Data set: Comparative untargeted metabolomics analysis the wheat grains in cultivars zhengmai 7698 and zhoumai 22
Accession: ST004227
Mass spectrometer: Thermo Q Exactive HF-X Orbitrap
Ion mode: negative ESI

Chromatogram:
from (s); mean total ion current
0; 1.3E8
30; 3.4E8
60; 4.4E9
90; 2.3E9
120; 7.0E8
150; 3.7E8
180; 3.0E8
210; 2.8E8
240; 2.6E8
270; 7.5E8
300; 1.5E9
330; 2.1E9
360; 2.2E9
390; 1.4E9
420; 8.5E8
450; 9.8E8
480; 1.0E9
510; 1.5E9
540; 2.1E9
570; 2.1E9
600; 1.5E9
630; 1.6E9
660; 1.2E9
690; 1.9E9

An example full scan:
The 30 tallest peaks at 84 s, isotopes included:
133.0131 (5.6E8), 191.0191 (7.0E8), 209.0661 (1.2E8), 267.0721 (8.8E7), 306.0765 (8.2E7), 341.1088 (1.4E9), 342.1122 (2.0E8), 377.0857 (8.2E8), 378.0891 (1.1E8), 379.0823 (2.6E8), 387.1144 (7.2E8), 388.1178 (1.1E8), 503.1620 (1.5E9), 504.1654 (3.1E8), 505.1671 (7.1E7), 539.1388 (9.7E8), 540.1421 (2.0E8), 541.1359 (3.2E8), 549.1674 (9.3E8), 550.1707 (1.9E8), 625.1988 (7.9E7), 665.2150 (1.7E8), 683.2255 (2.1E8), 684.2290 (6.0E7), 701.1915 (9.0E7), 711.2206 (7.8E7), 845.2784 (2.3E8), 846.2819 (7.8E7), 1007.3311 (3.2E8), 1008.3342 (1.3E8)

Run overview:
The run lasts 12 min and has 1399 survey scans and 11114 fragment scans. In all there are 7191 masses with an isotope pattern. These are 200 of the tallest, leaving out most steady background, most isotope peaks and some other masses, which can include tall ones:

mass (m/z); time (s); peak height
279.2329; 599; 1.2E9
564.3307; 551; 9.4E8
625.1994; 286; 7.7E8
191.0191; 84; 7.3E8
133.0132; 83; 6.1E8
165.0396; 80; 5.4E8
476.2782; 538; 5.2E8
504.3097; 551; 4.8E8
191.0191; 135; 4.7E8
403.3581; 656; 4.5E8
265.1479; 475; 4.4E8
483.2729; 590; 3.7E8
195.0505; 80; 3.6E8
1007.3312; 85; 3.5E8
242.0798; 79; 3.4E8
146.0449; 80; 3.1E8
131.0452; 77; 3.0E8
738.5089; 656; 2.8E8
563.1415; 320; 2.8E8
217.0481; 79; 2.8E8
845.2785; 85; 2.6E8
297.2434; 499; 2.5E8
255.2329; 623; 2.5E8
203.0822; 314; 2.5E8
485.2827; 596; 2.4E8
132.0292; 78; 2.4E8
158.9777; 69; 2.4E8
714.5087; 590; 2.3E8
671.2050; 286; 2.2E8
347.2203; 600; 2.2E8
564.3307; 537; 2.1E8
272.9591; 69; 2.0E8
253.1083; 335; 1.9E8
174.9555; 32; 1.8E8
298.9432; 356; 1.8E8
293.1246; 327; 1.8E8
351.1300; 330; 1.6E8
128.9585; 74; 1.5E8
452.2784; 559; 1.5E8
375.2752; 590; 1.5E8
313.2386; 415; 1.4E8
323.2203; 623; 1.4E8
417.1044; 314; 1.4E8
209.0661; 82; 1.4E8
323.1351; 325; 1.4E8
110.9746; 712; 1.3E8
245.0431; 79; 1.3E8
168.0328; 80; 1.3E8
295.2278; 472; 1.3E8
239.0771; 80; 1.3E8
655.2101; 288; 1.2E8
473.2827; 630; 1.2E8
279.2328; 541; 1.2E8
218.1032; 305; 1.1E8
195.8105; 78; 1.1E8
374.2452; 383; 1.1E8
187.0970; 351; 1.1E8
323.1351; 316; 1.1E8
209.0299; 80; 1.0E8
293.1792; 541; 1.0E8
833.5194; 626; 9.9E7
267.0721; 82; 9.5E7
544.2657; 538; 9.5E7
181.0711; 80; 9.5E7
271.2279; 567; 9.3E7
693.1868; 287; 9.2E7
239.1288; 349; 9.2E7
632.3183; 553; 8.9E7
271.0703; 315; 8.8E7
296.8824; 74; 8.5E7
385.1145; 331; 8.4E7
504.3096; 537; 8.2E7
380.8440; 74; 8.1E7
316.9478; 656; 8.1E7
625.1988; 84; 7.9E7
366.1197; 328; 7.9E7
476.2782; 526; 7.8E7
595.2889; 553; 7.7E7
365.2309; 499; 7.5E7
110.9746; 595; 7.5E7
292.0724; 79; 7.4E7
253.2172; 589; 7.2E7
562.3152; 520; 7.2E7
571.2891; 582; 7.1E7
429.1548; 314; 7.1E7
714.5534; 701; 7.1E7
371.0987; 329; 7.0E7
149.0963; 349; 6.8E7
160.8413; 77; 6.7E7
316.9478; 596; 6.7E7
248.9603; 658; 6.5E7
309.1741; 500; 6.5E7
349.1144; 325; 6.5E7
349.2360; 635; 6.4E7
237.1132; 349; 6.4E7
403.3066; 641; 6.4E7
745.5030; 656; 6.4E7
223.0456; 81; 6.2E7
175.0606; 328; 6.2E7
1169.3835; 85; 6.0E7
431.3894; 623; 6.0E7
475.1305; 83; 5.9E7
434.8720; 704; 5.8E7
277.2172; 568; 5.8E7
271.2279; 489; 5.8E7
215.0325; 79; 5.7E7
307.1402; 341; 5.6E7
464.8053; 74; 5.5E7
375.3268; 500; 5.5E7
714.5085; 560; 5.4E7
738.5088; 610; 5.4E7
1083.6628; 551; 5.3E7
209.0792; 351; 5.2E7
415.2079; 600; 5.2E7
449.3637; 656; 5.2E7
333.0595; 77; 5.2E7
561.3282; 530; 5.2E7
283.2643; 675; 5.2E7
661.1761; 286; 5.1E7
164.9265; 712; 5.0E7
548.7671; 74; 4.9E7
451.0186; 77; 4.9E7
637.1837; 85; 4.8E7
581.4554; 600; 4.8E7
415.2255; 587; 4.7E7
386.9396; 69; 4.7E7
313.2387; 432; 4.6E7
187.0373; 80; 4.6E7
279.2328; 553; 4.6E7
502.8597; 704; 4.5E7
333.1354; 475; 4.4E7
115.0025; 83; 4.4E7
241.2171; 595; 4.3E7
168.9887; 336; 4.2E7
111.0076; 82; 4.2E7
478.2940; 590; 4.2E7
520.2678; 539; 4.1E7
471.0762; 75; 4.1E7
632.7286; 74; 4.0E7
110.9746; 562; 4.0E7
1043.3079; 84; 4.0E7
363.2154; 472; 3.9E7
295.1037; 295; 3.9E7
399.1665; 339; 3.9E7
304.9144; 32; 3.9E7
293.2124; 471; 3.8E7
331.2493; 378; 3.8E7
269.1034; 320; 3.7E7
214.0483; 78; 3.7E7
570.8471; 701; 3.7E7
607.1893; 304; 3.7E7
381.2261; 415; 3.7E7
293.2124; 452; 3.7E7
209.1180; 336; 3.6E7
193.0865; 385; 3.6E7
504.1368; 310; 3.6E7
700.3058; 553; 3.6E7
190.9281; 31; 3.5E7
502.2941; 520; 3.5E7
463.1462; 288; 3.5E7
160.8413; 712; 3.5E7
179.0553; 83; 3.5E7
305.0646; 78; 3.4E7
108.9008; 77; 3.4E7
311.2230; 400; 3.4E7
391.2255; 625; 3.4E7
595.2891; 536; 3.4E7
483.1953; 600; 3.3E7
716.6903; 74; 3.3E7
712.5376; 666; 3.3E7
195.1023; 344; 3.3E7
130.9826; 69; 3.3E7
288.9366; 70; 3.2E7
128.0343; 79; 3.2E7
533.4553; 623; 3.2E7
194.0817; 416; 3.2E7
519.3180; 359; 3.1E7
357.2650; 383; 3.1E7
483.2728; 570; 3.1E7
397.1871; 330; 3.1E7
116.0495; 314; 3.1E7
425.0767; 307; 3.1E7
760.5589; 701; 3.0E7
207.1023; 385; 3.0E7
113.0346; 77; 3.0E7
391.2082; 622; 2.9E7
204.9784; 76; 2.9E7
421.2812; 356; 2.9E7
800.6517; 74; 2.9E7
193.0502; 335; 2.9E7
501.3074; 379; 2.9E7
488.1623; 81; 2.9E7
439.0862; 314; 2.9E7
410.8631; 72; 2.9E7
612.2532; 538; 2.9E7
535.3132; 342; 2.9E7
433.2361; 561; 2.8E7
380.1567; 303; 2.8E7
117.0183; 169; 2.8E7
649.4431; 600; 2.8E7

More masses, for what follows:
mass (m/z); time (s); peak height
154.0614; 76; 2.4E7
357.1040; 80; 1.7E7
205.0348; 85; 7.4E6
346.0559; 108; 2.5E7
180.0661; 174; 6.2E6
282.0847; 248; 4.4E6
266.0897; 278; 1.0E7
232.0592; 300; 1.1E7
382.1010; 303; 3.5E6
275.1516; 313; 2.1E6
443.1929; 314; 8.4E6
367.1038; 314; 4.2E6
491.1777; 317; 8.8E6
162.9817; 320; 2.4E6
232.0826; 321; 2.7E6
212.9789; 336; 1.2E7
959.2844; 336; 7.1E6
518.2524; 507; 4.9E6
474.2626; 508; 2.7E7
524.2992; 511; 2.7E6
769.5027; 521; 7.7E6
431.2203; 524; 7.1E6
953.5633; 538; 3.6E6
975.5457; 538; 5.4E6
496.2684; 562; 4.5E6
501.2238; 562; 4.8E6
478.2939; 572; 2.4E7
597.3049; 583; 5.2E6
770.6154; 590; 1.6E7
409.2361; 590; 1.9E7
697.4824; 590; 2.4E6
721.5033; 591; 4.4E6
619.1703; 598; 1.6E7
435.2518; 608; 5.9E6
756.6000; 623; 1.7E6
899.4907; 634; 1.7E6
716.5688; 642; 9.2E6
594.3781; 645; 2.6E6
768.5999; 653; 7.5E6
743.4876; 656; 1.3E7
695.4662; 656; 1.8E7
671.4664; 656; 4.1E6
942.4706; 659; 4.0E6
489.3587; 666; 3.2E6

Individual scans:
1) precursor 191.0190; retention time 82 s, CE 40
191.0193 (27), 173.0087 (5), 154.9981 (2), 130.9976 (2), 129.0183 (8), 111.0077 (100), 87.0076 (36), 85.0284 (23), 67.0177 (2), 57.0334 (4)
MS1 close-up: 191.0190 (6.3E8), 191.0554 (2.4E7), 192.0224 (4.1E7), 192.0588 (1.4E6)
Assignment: Citric acid, C6H8O7, [M-H]-, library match (level 2). SMILES O=C(O)CC(O)(CC(=O)O)C(=O)O.
Peaks:
  191.0193: C6H7O7- precursor
  173.0087: C6H5O6- loss of H2O
  130.9976: C4H3O5- (piece *C(O)(CC(=O)O)C(=O)O)
  129.0183: C5H5O4- loss of CH2O3
  111.0077: C5H3O3- loss of CH4O4
  87.0076: C3H3O3-
  85.0284: C4H5O2-
  67.0177: C4H3O-
  57.0334: C3H5O-

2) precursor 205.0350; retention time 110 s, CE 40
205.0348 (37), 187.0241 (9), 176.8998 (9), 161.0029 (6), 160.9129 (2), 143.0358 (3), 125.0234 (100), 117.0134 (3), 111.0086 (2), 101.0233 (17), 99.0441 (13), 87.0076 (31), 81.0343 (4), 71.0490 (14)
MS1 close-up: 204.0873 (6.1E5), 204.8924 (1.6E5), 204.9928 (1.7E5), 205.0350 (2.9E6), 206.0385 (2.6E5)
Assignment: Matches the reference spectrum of 2-methylcitrate. Formula C7H10O7, ion [M-H]-, structure CC(C(=O)O)C(O)(CC(=O)O)C(=O)O.
Peaks:
  205.0348: C7H9O7- precursor
  187.0241: C7H7O6- loss of H2O
  125.0234: C6H5O3- loss of CH4O4
  101.0233: C4H5O3-
  99.0441: C5H7O2-
  87.0076: C3H3O3-
  81.0343: C5H5O-
  71.0490: C4H7O-

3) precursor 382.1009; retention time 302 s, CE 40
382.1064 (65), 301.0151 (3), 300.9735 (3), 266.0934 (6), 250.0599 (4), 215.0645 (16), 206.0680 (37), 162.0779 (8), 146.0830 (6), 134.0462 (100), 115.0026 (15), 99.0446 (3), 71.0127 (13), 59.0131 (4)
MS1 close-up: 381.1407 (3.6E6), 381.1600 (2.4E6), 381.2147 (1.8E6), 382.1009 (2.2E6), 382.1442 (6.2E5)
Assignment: Neutral formula C14H17N5O8 ([M-H]-); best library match S-N6-succinyladenosine, SMILES O=C(O)CC(Nc1ncnc2c1ncn2C1OC(CO)C(O)C1O)C(=O)O.
Peaks:
  206.0680: C10H10N2O3-•
  162.0779: C7H8N5-
  134.0462: C5H4N5- deprotonated adenine
  115.0026: C4H3O4- (piece *C(CC(=O)O)C(=O)O)
  71.0127: C3H3O2-

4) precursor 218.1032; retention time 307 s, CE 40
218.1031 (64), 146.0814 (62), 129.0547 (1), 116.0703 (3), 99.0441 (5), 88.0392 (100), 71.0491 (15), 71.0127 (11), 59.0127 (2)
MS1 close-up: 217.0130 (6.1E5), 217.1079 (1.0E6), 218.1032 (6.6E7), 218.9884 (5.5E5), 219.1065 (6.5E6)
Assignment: Level 2: pantothenic acid | C9H17NO5 | [M-H]- | CC(C)(CO)C(O)C(=O)NCCC(=O)O.
Peaks:
  218.1031: C9H16NO5- precursor
  146.0814: C6H12NO3- (piece *NC(=O)C(O)C(C)(C)CO)
  129.0547: C6H9O3- (piece *C(=O)C(O)C(C)(C)CO)
  116.0703: C5H10NO2-
  99.0441: C5H7O2-
  88.0392: C3H6NO2-
  71.0491: C4H7O- (piece *C(C)(C)CO)
  71.0127: C3H3O2-
  59.0127: C2H3O2- acetate or sugar cross-ring ion

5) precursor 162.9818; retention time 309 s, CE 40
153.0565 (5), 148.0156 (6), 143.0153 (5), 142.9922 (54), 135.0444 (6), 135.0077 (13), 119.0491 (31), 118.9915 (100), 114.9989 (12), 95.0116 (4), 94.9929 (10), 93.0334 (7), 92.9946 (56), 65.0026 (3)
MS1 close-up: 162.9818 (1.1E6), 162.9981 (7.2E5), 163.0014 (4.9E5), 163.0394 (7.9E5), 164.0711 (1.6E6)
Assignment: Tentatively PFPrA, O=C(O)C(F)(F)C(F)(F)F (C3HF5O2, [M-H]-). This spectrum alone may not be enough to confirm it. (p = 0.54) The spectrum may be mixed.
Peaks:
  118.9915: C2F5- loss of CO2
  92.9946: C3F3- loss of F2O2
Chance of each structure for C3HF5O2 [M-H]-:
  PFPrA, O=C(O)C(F)(F)C(F)(F)F, p=0.54
  not listed, p=0.46

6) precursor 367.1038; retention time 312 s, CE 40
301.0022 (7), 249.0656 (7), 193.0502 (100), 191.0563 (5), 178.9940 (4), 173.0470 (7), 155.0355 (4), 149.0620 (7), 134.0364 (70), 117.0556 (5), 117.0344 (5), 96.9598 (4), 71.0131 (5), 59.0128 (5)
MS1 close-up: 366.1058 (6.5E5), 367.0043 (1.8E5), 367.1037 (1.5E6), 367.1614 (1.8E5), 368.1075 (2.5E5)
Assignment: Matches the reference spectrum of 3-O-Feruloylquinic acid. Formula C17H20O9, ion [M-H]-, structure COc1cc(C=CC(=O)OC2CC(O)(C(=O)O)CC(O)C2O)ccc1O.
Peaks:
  134.0364: C8H6O2-•
  117.0344: C8H5O-

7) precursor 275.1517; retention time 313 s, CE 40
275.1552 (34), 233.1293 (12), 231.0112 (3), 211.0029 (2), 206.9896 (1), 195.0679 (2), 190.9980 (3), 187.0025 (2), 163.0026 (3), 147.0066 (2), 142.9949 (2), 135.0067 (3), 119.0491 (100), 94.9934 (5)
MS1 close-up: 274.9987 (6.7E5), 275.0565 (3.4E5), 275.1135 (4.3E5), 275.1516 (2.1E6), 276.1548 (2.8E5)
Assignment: Likely Coumaroyl agmatine, NC(N)=NCCCCNC(=O)C=Cc1ccc(O)cc1 or a close isomer (C14H20N4O2, [M-H]-). (p = 0.82).
Peaks:
  119.0491: C8H7O-
Chance of each structure for C14H20N4O2 [M-H]-:
  Coumaroyl agmatine, NC(N)=NCCCCNC(=O)C=Cc1ccc(O)cc1, p=0.36
  not listed, p=0.64

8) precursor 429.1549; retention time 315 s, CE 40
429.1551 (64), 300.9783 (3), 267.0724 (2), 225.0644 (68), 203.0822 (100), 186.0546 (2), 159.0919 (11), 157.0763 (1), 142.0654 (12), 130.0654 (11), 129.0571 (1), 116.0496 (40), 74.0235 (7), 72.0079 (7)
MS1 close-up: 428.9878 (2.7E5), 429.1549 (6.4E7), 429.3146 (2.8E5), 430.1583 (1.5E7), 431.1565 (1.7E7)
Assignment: Neutral formula C11H12N2O2 ([2M+Na-2H]-); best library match Tryptophan, SMILES NC(Cc1c[nH]c2ccccc12)C(=O)O.
Peaks:
  429.1551: C22H22N4NaO4- precursor
  225.0644: C13H9N2O2-
  159.0919: C10H11N2- (piece *C(N)Cc1c[nH]c2ccccc12)
  142.0654: C10H8N-
  130.0654: C9H8N- (piece *Cc1c[nH]c2ccccc12)
  116.0496: C8H6N- (piece *c1c[nH]c2ccccc12)
  72.0079: C2H2NO2-

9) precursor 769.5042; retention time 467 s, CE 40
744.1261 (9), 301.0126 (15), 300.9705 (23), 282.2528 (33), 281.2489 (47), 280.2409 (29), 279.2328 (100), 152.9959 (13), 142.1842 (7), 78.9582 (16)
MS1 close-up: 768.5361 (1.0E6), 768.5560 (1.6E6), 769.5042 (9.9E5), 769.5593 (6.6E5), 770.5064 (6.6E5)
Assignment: PG 18:2_18:2, C42H75O10P, [M-H]-; phosphatidylglycerol (or its isomer BMP) by its class-specific fragments.
Peaks:
  78.9582: O3P-

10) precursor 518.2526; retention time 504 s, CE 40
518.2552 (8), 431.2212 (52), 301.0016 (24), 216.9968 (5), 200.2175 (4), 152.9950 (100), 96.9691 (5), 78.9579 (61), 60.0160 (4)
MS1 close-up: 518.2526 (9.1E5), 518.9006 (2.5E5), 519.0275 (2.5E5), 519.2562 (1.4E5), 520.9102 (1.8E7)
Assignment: Lipid LPS 18:3 (C24H42NO9P, [M-H]-); chains and positions are not fixed. (p = 0.91).
Peaks:
  152.9950: C3H6O5P-
  96.9691: H2O4P-
  78.9579: O3P-

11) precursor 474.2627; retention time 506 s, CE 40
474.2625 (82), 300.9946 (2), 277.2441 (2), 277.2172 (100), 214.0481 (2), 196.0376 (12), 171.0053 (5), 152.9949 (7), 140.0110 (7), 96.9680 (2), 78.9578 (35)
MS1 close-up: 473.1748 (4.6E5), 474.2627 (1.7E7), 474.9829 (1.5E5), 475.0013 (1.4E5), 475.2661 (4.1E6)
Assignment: LPE 18:3, C23H42NO7P, [M-H]-; lysophosphatidylethanolamine by its class-specific fragments.
Peaks:
  474.2625: C23H41NO7P- precursor
  196.0376: C5H11NO5P-
  171.0053: C3H8O6P-
  152.9949: C3H6O5P-
  140.0110: C2H7NO4P-
  78.9578: O3P-

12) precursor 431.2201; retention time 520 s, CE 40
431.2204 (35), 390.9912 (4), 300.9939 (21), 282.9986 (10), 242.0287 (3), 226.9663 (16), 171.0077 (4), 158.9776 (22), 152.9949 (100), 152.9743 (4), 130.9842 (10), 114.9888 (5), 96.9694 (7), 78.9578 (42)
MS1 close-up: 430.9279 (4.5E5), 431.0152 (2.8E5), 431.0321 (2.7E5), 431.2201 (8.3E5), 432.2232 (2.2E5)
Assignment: A weak lead: LPA 18:3, C21H37O7P, [M-H]-. (p = 0.57) The spectrum may be mixed.
Peaks:
  431.2204: C21H36O7P- precursor
  152.9949: C3H6O5P-
  96.9694: H2O4P-
  78.9578: O3P-

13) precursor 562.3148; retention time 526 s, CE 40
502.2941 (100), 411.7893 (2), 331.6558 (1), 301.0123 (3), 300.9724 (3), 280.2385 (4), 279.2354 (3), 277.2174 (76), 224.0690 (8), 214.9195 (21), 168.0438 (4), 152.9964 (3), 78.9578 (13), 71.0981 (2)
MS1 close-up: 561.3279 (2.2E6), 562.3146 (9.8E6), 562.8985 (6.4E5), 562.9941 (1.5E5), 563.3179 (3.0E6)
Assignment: Fragments are those of a lysophosphatidylcholine. Mass fits LPC 18:3, C26H48NO7P, as [M+HCOO]-.
Peaks:
  224.0690: C14H10NO2-
  78.9578: O3P-

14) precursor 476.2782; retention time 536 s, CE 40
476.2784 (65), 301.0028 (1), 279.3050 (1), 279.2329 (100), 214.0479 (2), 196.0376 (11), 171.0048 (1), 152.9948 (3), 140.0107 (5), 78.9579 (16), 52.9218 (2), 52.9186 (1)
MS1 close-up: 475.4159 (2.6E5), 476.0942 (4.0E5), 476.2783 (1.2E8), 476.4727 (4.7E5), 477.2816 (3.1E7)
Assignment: [M-H]- of LPE 18:2, C23H44NO7P (rule-based lipid annotation).
Peaks:
  476.2784: C23H43NO7P- precursor
  196.0376: C5H11NO5P-
  140.0107: C2H7NO4P-
  78.9579: O3P-

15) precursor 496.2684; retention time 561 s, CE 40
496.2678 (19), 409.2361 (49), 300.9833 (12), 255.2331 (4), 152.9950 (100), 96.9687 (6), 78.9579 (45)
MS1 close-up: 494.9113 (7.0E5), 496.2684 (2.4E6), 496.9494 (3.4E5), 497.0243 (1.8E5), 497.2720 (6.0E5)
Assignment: C22H44NO9P, seen as [M-H]-: LPS 16:0.
Peaks:
  496.2678: C22H43NO9P- precursor
  152.9950: C3H6O5P-
  96.9687: H2O4P-
  78.9579: O3P-

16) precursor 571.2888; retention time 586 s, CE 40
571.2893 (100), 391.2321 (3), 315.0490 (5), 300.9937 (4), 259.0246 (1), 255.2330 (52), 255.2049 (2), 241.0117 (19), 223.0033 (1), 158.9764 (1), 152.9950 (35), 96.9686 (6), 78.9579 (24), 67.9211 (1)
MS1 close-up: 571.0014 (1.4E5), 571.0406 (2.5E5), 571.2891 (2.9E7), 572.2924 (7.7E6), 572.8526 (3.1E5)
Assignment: Lipid: LPI 16:0 (C25H49O12P, [M-H]-). Branching and the place of the chain on the backbone are not determined.
Peaks:
  571.2893: C25H48O12P- precursor
  391.2321: C19H35O8-
  300.9937: C7H10O11P-
  152.9950: C3H6O5P-
  96.9686: H2O4P-
  78.9579: O3P-

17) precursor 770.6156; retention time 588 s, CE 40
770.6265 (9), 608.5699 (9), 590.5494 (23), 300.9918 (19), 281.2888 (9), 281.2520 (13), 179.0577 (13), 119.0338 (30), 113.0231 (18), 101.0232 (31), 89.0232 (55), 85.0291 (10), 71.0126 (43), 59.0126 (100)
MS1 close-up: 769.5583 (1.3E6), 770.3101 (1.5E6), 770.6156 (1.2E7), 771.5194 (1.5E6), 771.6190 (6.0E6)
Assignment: Likely the lipid HexCer 38:1;O3 (C44H85NO9, [M-H]-). (p = 0.88).
Peaks:
  590.5494: C38H72NO3-
  179.0577: C9H9NO3-•
  119.0338: C4H7O4-
  113.0231: C5H5O3-
  101.0232: C4H5O3-
  89.0232: C3H5O3-
  85.0291: C4H5O2-
  71.0126: C3H3O2-
  59.0126: C2H3O2-

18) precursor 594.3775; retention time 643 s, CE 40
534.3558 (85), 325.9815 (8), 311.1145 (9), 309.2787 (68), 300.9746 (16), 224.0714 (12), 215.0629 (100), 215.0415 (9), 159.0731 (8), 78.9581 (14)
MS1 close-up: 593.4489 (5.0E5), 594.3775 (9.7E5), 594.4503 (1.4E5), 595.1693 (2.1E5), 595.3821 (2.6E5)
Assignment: Fragments are those of a lysophosphatidylcholine. Mass fits LPC 20:1, C28H56NO7P, as [M+HCOO]-.
Peaks:
  309.2787: C20H37O2-
  78.9581: O3P-

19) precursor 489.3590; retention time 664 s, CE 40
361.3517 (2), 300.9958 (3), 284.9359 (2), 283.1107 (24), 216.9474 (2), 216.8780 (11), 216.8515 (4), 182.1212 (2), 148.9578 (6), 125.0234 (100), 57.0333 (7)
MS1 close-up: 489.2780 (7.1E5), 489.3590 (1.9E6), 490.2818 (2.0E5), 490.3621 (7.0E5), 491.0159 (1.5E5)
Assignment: Tentatively 2-henicosyl-2,5,7-trihydroxy-3H-chromen-4-one, CCCCCCCCCCCCCCCCCCCCCC1(O)CC(=O)c2c(O)cc(O)cc2O1 or a related isomer (C30H50O5, [M-H]-). (p = 0.63).
Peaks:
  125.0234: C6H5O3-
  57.0333: C3H5O-

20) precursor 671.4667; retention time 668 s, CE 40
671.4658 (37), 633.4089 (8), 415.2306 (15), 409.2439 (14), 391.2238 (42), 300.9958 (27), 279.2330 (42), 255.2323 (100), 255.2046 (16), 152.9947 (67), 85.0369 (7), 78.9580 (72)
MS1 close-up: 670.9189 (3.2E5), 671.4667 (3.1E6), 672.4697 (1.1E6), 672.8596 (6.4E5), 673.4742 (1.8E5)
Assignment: Fragments are those of a phosphatidic acid. Mass fits PA 16:0_18:2, C37H69O8P, as [M-H]-.
Peaks:
  671.4658: C37H68O8P- precursor
  391.2238: C19H36O6P-
  152.9947: C3H6O5P-
  78.9580: O3P-

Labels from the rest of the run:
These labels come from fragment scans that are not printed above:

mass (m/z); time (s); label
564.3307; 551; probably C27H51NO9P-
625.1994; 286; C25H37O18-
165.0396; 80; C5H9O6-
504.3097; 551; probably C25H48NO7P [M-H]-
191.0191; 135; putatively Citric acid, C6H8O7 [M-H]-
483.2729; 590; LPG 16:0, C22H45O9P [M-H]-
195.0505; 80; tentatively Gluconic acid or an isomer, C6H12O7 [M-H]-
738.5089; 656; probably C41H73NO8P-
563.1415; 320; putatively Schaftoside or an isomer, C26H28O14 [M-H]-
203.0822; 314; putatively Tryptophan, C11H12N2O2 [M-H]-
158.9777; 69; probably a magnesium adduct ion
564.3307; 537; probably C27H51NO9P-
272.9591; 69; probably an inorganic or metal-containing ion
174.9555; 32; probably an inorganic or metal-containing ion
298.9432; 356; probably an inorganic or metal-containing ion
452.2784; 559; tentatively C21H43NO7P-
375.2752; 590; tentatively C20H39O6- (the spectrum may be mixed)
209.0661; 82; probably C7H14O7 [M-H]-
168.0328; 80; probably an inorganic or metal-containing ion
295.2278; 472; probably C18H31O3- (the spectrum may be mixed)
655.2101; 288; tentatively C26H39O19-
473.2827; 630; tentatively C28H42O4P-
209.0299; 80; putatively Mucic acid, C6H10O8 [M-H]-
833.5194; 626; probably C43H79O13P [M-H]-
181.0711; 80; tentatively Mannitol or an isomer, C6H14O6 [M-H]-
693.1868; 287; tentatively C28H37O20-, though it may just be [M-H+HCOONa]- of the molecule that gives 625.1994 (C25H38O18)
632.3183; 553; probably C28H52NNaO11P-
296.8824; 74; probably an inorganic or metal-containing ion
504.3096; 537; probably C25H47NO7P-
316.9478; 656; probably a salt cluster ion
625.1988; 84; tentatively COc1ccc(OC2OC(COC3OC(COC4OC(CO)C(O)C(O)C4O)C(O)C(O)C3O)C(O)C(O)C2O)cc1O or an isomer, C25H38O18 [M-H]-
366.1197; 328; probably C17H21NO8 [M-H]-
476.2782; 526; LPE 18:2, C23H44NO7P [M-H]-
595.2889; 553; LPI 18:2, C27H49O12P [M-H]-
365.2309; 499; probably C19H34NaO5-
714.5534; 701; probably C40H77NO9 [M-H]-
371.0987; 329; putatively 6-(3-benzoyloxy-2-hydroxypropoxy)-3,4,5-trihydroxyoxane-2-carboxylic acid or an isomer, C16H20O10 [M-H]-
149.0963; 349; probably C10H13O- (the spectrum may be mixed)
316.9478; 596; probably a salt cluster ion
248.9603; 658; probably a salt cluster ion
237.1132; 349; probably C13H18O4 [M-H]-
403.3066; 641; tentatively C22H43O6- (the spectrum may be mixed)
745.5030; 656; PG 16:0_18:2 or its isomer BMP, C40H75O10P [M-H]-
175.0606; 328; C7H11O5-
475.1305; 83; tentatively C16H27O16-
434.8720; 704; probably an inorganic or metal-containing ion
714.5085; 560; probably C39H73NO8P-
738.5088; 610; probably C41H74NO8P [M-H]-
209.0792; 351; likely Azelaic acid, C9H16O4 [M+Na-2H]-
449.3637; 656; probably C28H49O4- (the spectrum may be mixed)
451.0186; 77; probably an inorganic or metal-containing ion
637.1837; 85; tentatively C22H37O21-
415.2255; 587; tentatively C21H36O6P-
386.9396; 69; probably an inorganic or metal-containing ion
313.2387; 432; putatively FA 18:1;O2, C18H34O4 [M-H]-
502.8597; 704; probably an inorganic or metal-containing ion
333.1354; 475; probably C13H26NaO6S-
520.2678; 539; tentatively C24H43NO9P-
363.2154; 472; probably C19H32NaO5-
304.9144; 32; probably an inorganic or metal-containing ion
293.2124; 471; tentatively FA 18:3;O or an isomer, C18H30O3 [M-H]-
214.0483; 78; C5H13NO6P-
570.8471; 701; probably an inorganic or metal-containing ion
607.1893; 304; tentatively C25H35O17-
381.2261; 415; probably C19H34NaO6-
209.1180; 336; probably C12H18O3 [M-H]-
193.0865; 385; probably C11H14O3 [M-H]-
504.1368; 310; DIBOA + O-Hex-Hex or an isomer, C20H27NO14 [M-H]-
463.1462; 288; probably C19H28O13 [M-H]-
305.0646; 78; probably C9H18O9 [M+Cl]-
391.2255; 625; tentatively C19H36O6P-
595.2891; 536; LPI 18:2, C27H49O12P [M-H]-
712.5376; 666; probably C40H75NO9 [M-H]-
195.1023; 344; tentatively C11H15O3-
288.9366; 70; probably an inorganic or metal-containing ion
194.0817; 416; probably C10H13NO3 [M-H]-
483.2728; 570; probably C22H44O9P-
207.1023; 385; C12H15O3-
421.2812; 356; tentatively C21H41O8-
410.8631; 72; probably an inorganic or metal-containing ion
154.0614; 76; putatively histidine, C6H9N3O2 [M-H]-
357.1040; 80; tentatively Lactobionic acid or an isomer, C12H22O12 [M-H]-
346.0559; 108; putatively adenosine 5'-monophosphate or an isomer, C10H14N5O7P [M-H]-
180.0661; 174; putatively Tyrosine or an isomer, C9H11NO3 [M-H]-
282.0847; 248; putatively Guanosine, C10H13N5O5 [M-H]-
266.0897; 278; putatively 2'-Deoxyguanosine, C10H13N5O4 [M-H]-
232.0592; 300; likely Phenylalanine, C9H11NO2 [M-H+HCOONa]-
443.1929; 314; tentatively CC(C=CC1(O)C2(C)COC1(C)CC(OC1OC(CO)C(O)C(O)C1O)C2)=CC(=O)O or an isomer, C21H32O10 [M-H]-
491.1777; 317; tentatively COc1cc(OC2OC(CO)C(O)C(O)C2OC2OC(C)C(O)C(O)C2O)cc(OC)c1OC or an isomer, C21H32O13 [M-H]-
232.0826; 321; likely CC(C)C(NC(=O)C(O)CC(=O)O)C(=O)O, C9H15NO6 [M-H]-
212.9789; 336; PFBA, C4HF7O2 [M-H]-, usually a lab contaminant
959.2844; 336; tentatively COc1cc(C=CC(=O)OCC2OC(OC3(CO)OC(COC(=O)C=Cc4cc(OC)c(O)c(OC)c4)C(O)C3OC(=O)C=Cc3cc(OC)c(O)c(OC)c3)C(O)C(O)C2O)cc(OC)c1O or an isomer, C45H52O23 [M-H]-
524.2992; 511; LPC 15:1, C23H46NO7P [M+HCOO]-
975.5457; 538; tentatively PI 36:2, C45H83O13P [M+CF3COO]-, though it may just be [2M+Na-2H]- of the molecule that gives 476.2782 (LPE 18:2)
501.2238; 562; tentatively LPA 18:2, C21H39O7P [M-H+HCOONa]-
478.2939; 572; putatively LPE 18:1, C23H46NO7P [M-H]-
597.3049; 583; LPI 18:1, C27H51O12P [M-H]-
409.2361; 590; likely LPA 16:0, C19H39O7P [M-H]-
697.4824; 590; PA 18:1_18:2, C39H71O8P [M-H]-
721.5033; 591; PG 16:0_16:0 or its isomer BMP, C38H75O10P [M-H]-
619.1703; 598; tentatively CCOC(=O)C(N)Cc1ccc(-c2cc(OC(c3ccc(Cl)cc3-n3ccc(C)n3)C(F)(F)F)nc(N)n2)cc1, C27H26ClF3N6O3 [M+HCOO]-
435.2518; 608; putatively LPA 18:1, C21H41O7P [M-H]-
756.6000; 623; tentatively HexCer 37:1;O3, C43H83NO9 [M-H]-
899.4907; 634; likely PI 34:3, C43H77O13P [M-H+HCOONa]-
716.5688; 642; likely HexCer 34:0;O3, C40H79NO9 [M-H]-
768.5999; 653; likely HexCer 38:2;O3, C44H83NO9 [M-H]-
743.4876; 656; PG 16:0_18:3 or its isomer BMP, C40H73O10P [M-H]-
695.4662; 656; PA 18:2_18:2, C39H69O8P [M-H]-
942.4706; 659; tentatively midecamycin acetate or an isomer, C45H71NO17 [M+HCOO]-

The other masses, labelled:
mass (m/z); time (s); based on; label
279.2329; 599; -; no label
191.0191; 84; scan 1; putatively Citric acid, C6H8O7 [M-H]-
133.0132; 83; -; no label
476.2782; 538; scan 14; LPE 18:2, C23H44NO7P [M-H]-
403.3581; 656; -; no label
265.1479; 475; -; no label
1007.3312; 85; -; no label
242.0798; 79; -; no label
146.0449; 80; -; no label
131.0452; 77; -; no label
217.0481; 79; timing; probably [M+Cl]- of the molecule that gives 181.0711 (tentatively Mannitol or an isomer)
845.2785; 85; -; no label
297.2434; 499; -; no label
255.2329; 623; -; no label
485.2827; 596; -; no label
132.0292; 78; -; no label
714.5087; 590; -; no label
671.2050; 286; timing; probably [M+HCOO]- of the molecule that gives 625.1994 (C25H38O18)
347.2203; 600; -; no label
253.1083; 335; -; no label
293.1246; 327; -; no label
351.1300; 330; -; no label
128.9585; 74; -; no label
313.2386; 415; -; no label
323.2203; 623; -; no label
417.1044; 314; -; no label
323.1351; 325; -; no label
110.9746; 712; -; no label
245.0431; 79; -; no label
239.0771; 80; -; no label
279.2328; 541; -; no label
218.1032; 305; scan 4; putatively pantothenic acid, C9H17NO5 [M-H]-
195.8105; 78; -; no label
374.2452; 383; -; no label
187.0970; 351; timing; probably [M-H]- of the molecule that gives 209.0792 (likely Azelaic acid)
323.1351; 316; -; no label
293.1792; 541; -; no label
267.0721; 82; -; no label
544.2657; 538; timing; probably [M-H+HCOONa]- of the molecule that gives 476.2782 (LPE 18:2)
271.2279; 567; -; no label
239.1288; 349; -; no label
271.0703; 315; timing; probably [M-H+HCOONa]- of the molecule that gives 203.0822 (putatively Tryptophan)
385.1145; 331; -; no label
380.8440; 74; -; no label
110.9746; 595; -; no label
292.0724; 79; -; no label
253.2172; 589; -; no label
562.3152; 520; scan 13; LPC 18:3, C26H48NO7P [M+HCOO]-
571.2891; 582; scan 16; LPI 16:0, C25H49O12P [M-H]-
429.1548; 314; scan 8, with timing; probably [2M+Na-2H]- of the molecule that gives 203.0822 (putatively Tryptophan)
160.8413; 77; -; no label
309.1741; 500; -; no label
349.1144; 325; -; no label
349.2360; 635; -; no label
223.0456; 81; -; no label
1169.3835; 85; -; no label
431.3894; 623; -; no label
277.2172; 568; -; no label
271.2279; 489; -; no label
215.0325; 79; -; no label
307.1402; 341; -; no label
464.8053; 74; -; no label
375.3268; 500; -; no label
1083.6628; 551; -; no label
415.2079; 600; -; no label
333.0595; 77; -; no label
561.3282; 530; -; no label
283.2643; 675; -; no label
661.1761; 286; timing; probably [M+Cl]- of the molecule that gives 625.1994 (C25H38O18)
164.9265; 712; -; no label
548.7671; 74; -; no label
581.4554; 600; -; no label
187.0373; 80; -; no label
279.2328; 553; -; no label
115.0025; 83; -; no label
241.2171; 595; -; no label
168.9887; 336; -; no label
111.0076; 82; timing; probably an in-source fragment of the molecule that gives 191.0191 (putatively Citric acid)
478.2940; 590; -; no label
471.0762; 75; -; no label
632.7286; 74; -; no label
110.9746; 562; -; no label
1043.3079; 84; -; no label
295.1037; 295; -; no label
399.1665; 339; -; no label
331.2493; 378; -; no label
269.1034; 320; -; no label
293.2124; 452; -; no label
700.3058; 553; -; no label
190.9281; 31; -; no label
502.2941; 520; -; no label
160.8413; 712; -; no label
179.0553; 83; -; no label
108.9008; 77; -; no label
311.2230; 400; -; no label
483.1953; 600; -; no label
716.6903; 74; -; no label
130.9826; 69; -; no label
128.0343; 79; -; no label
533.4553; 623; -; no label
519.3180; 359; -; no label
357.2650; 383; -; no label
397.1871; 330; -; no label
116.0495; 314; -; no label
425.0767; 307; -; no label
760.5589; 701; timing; probably [M+HCOO]- of the molecule that gives 714.5534 (C40H77NO9)
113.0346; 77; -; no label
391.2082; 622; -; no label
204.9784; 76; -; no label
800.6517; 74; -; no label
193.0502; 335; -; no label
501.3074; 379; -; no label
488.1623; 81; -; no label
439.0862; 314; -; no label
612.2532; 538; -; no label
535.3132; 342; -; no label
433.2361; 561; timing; probably [M-H]- of the molecule that gives 501.2238 (tentatively LPA 18:2)
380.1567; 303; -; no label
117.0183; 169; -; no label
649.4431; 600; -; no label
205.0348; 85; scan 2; putatively 2-methylcitrate, C7H10O7 [M-H]-
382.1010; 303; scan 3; putatively S-N6-succinyladenosine, C14H17N5O8 [M-H]-
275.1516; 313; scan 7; likely Coumaroyl agmatine or an isomer, C14H20N4O2 [M-H]-
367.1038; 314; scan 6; putatively 3-O-Feruloylquinic acid, C17H20O9 [M-H]-
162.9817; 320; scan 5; tentatively PFPrA, C3HF5O2 [M-H]- (the spectrum may be mixed)
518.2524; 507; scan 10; LPS 18:3, C24H42NO9P [M-H]-
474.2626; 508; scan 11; LPE 18:3, C23H42NO7P [M-H]-
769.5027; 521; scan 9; PG 18:2_18:2 or its isomer BMP, C42H75O10P [M-H]-
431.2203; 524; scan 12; tentatively LPA 18:3, C21H37O7P [M-H]- (the spectrum may be mixed)
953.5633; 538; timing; probably [2M-H]- of the molecule that gives 476.2782 (LPE 18:2)
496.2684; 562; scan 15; putatively LPS 16:0, C22H44NO9P [M-H]-
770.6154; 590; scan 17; likely HexCer 38:1;O3, C44H85NO9 [M-H]-
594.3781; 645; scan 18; LPC 20:1, C28H56NO7P [M+HCOO]-
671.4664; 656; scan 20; PA 16:0_18:2, C37H69O8P [M-H]-
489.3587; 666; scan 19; tentatively 2-henicosyl-2,5,7-trihydroxy-3H-chromen-4-one or an isomer, C30H50O5 [M-H]-

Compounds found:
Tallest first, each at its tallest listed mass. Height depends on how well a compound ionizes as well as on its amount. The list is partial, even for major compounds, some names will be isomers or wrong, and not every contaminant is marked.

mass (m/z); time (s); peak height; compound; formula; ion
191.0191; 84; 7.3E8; putatively Citric acid; C6H8O7; [M-H]-
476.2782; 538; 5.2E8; LPE 18:2; C23H44NO7P; [M-H]-
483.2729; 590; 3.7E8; LPG 16:0; C22H45O9P; [M-H]-
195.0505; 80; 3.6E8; tentatively Gluconic acid or an isomer; C6H12O7; [M-H]-
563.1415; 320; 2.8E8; putatively Schaftoside or an isomer; C26H28O14; [M-H]-
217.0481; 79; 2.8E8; tentatively Mannitol or an isomer; C6H14O6; probably [M+Cl]-
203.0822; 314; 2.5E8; putatively Tryptophan; C11H12N2O2; [M-H]-
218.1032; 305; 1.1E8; putatively pantothenic acid; C9H17NO5; [M-H]-
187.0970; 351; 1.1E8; likely Azelaic acid; C9H16O4; probably [M-H]-
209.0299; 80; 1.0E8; putatively Mucic acid; C6H10O8; [M-H]-
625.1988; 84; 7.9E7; tentatively COc1ccc(OC2OC(COC3OC(COC4OC(CO)C(O)C(O)C4O)C(O)C(O)C3O)C(O)C(O)C2O)cc1O or an isomer; C25H38O18; [M-H]-
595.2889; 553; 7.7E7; LPI 18:2; C27H49O12P; [M-H]-
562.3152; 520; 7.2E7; LPC 18:3; C26H48NO7P; [M+HCOO]-
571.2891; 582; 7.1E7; LPI 16:0; C25H49O12P; [M-H]-
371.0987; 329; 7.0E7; putatively 6-(3-benzoyloxy-2-hydroxypropoxy)-3,4,5-trihydroxyoxane-2-carboxylic acid or an isomer; C16H20O10; [M-H]-
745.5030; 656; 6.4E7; PG 16:0_18:2 or its isomer BMP; C40H75O10P; [M-H]-
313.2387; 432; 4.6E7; putatively FA 18:1;O2; C18H34O4; [M-H]-
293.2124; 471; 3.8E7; tentatively FA 18:3;O or an isomer; C18H30O3; [M-H]-
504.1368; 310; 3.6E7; DIBOA + O-Hex-Hex or an isomer; C20H27NO14; [M-H]-
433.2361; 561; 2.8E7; tentatively LPA 18:2; C21H39O7P; probably [M-H]-
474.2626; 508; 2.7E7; LPE 18:3; C23H42NO7P; [M-H]-
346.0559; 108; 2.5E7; putatively adenosine 5'-monophosphate or an isomer; C10H14N5O7P; [M-H]-
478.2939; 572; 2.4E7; putatively LPE 18:1; C23H46NO7P; [M-H]-
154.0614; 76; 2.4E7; putatively histidine; C6H9N3O2; [M-H]-
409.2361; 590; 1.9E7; likely LPA 16:0; C19H39O7P; [M-H]-
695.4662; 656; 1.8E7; PA 18:2_18:2; C39H69O8P; [M-H]-
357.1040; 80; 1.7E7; tentatively Lactobionic acid or an isomer; C12H22O12; [M-H]-
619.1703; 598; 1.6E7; tentatively CCOC(=O)C(N)Cc1ccc(-c2cc(OC(c3ccc(Cl)cc3-n3ccc(C)n3)C(F)(F)F)nc(N)n2)cc1; C27H26ClF3N6O3; [M+HCOO]-
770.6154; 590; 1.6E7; likely HexCer 38:1;O3; C44H85NO9; [M-H]-
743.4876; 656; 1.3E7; PG 16:0_18:3 or its isomer BMP; C40H73O10P; [M-H]-
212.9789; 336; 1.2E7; PFBA, usually a lab contaminant; C4HF7O2; [M-H]-
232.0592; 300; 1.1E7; likely Phenylalanine; C9H11NO2; [M-H+HCOONa]-
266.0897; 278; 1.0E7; putatively 2'-Deoxyguanosine; C10H13N5O4; [M-H]-
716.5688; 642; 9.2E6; likely HexCer 34:0;O3; C40H79NO9; [M-H]-
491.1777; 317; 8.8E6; tentatively COc1cc(OC2OC(CO)C(O)C(O)C2OC2OC(C)C(O)C(O)C2O)cc(OC)c1OC or an isomer; C21H32O13; [M-H]-
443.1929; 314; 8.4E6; tentatively CC(C=CC1(O)C2(C)COC1(C)CC(OC1OC(CO)C(O)C(O)C1O)C2)=CC(=O)O or an isomer; C21H32O10; [M-H]-
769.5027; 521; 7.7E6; PG 18:2_18:2 or its isomer BMP; C42H75O10P; [M-H]-
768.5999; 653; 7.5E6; likely HexCer 38:2;O3; C44H83NO9; [M-H]-
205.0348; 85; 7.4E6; putatively 2-methylcitrate; C7H10O7; [M-H]-
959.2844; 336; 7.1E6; tentatively COc1cc(C=CC(=O)OCC2OC(OC3(CO)OC(COC(=O)C=Cc4cc(OC)c(O)c(OC)c4)C(O)C3OC(=O)C=Cc3cc(OC)c(O)c(OC)c3)C(O)C(O)C2O)cc(OC)c1O or an isomer; C45H52O23; [M-H]-
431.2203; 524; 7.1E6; tentatively LPA 18:3 (the spectrum may be mixed); C21H37O7P; [M-H]-
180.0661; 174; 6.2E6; putatively Tyrosine or an isomer; C9H11NO3; [M-H]-
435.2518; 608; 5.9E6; putatively LPA 18:1; C21H41O7P; [M-H]-
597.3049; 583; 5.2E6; LPI 18:1; C27H51O12P; [M-H]-
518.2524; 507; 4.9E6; LPS 18:3; C24H42NO9P; [M-H]-
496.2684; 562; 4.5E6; putatively LPS 16:0; C22H44NO9P; [M-H]-
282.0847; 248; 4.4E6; putatively Guanosine; C10H13N5O5; [M-H]-
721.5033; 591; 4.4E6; PG 16:0_16:0 or its isomer BMP; C38H75O10P; [M-H]-
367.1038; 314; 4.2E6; putatively 3-O-Feruloylquinic acid; C17H20O9; [M-H]-
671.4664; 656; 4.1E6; PA 16:0_18:2; C37H69O8P; [M-H]-
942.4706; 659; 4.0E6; tentatively midecamycin acetate or an isomer; C45H71NO17; [M+HCOO]-
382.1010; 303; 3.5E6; putatively S-N6-succinyladenosine; C14H17N5O8; [M-H]-
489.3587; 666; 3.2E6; tentatively 2-henicosyl-2,5,7-trihydroxy-3H-chromen-4-one or an isomer; C30H50O5; [M-H]-
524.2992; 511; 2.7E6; LPC 15:1; C23H46NO7P; [M+HCOO]-
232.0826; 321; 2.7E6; likely CC(C)C(NC(=O)C(O)CC(=O)O)C(=O)O; C9H15NO6; [M-H]-
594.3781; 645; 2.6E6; LPC 20:1; C28H56NO7P; [M+HCOO]-
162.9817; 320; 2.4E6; tentatively PFPrA (the spectrum may be mixed); C3HF5O2; [M-H]-
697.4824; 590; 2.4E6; PA 18:1_18:2; C39H71O8P; [M-H]-
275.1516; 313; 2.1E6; likely Coumaroyl agmatine or an isomer; C14H20N4O2; [M-H]-
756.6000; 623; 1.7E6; tentatively HexCer 37:1;O3; C43H83NO9; [M-H]-
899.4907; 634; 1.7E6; likely PI 34:3; C43H77O13P; [M-H+HCOONa]-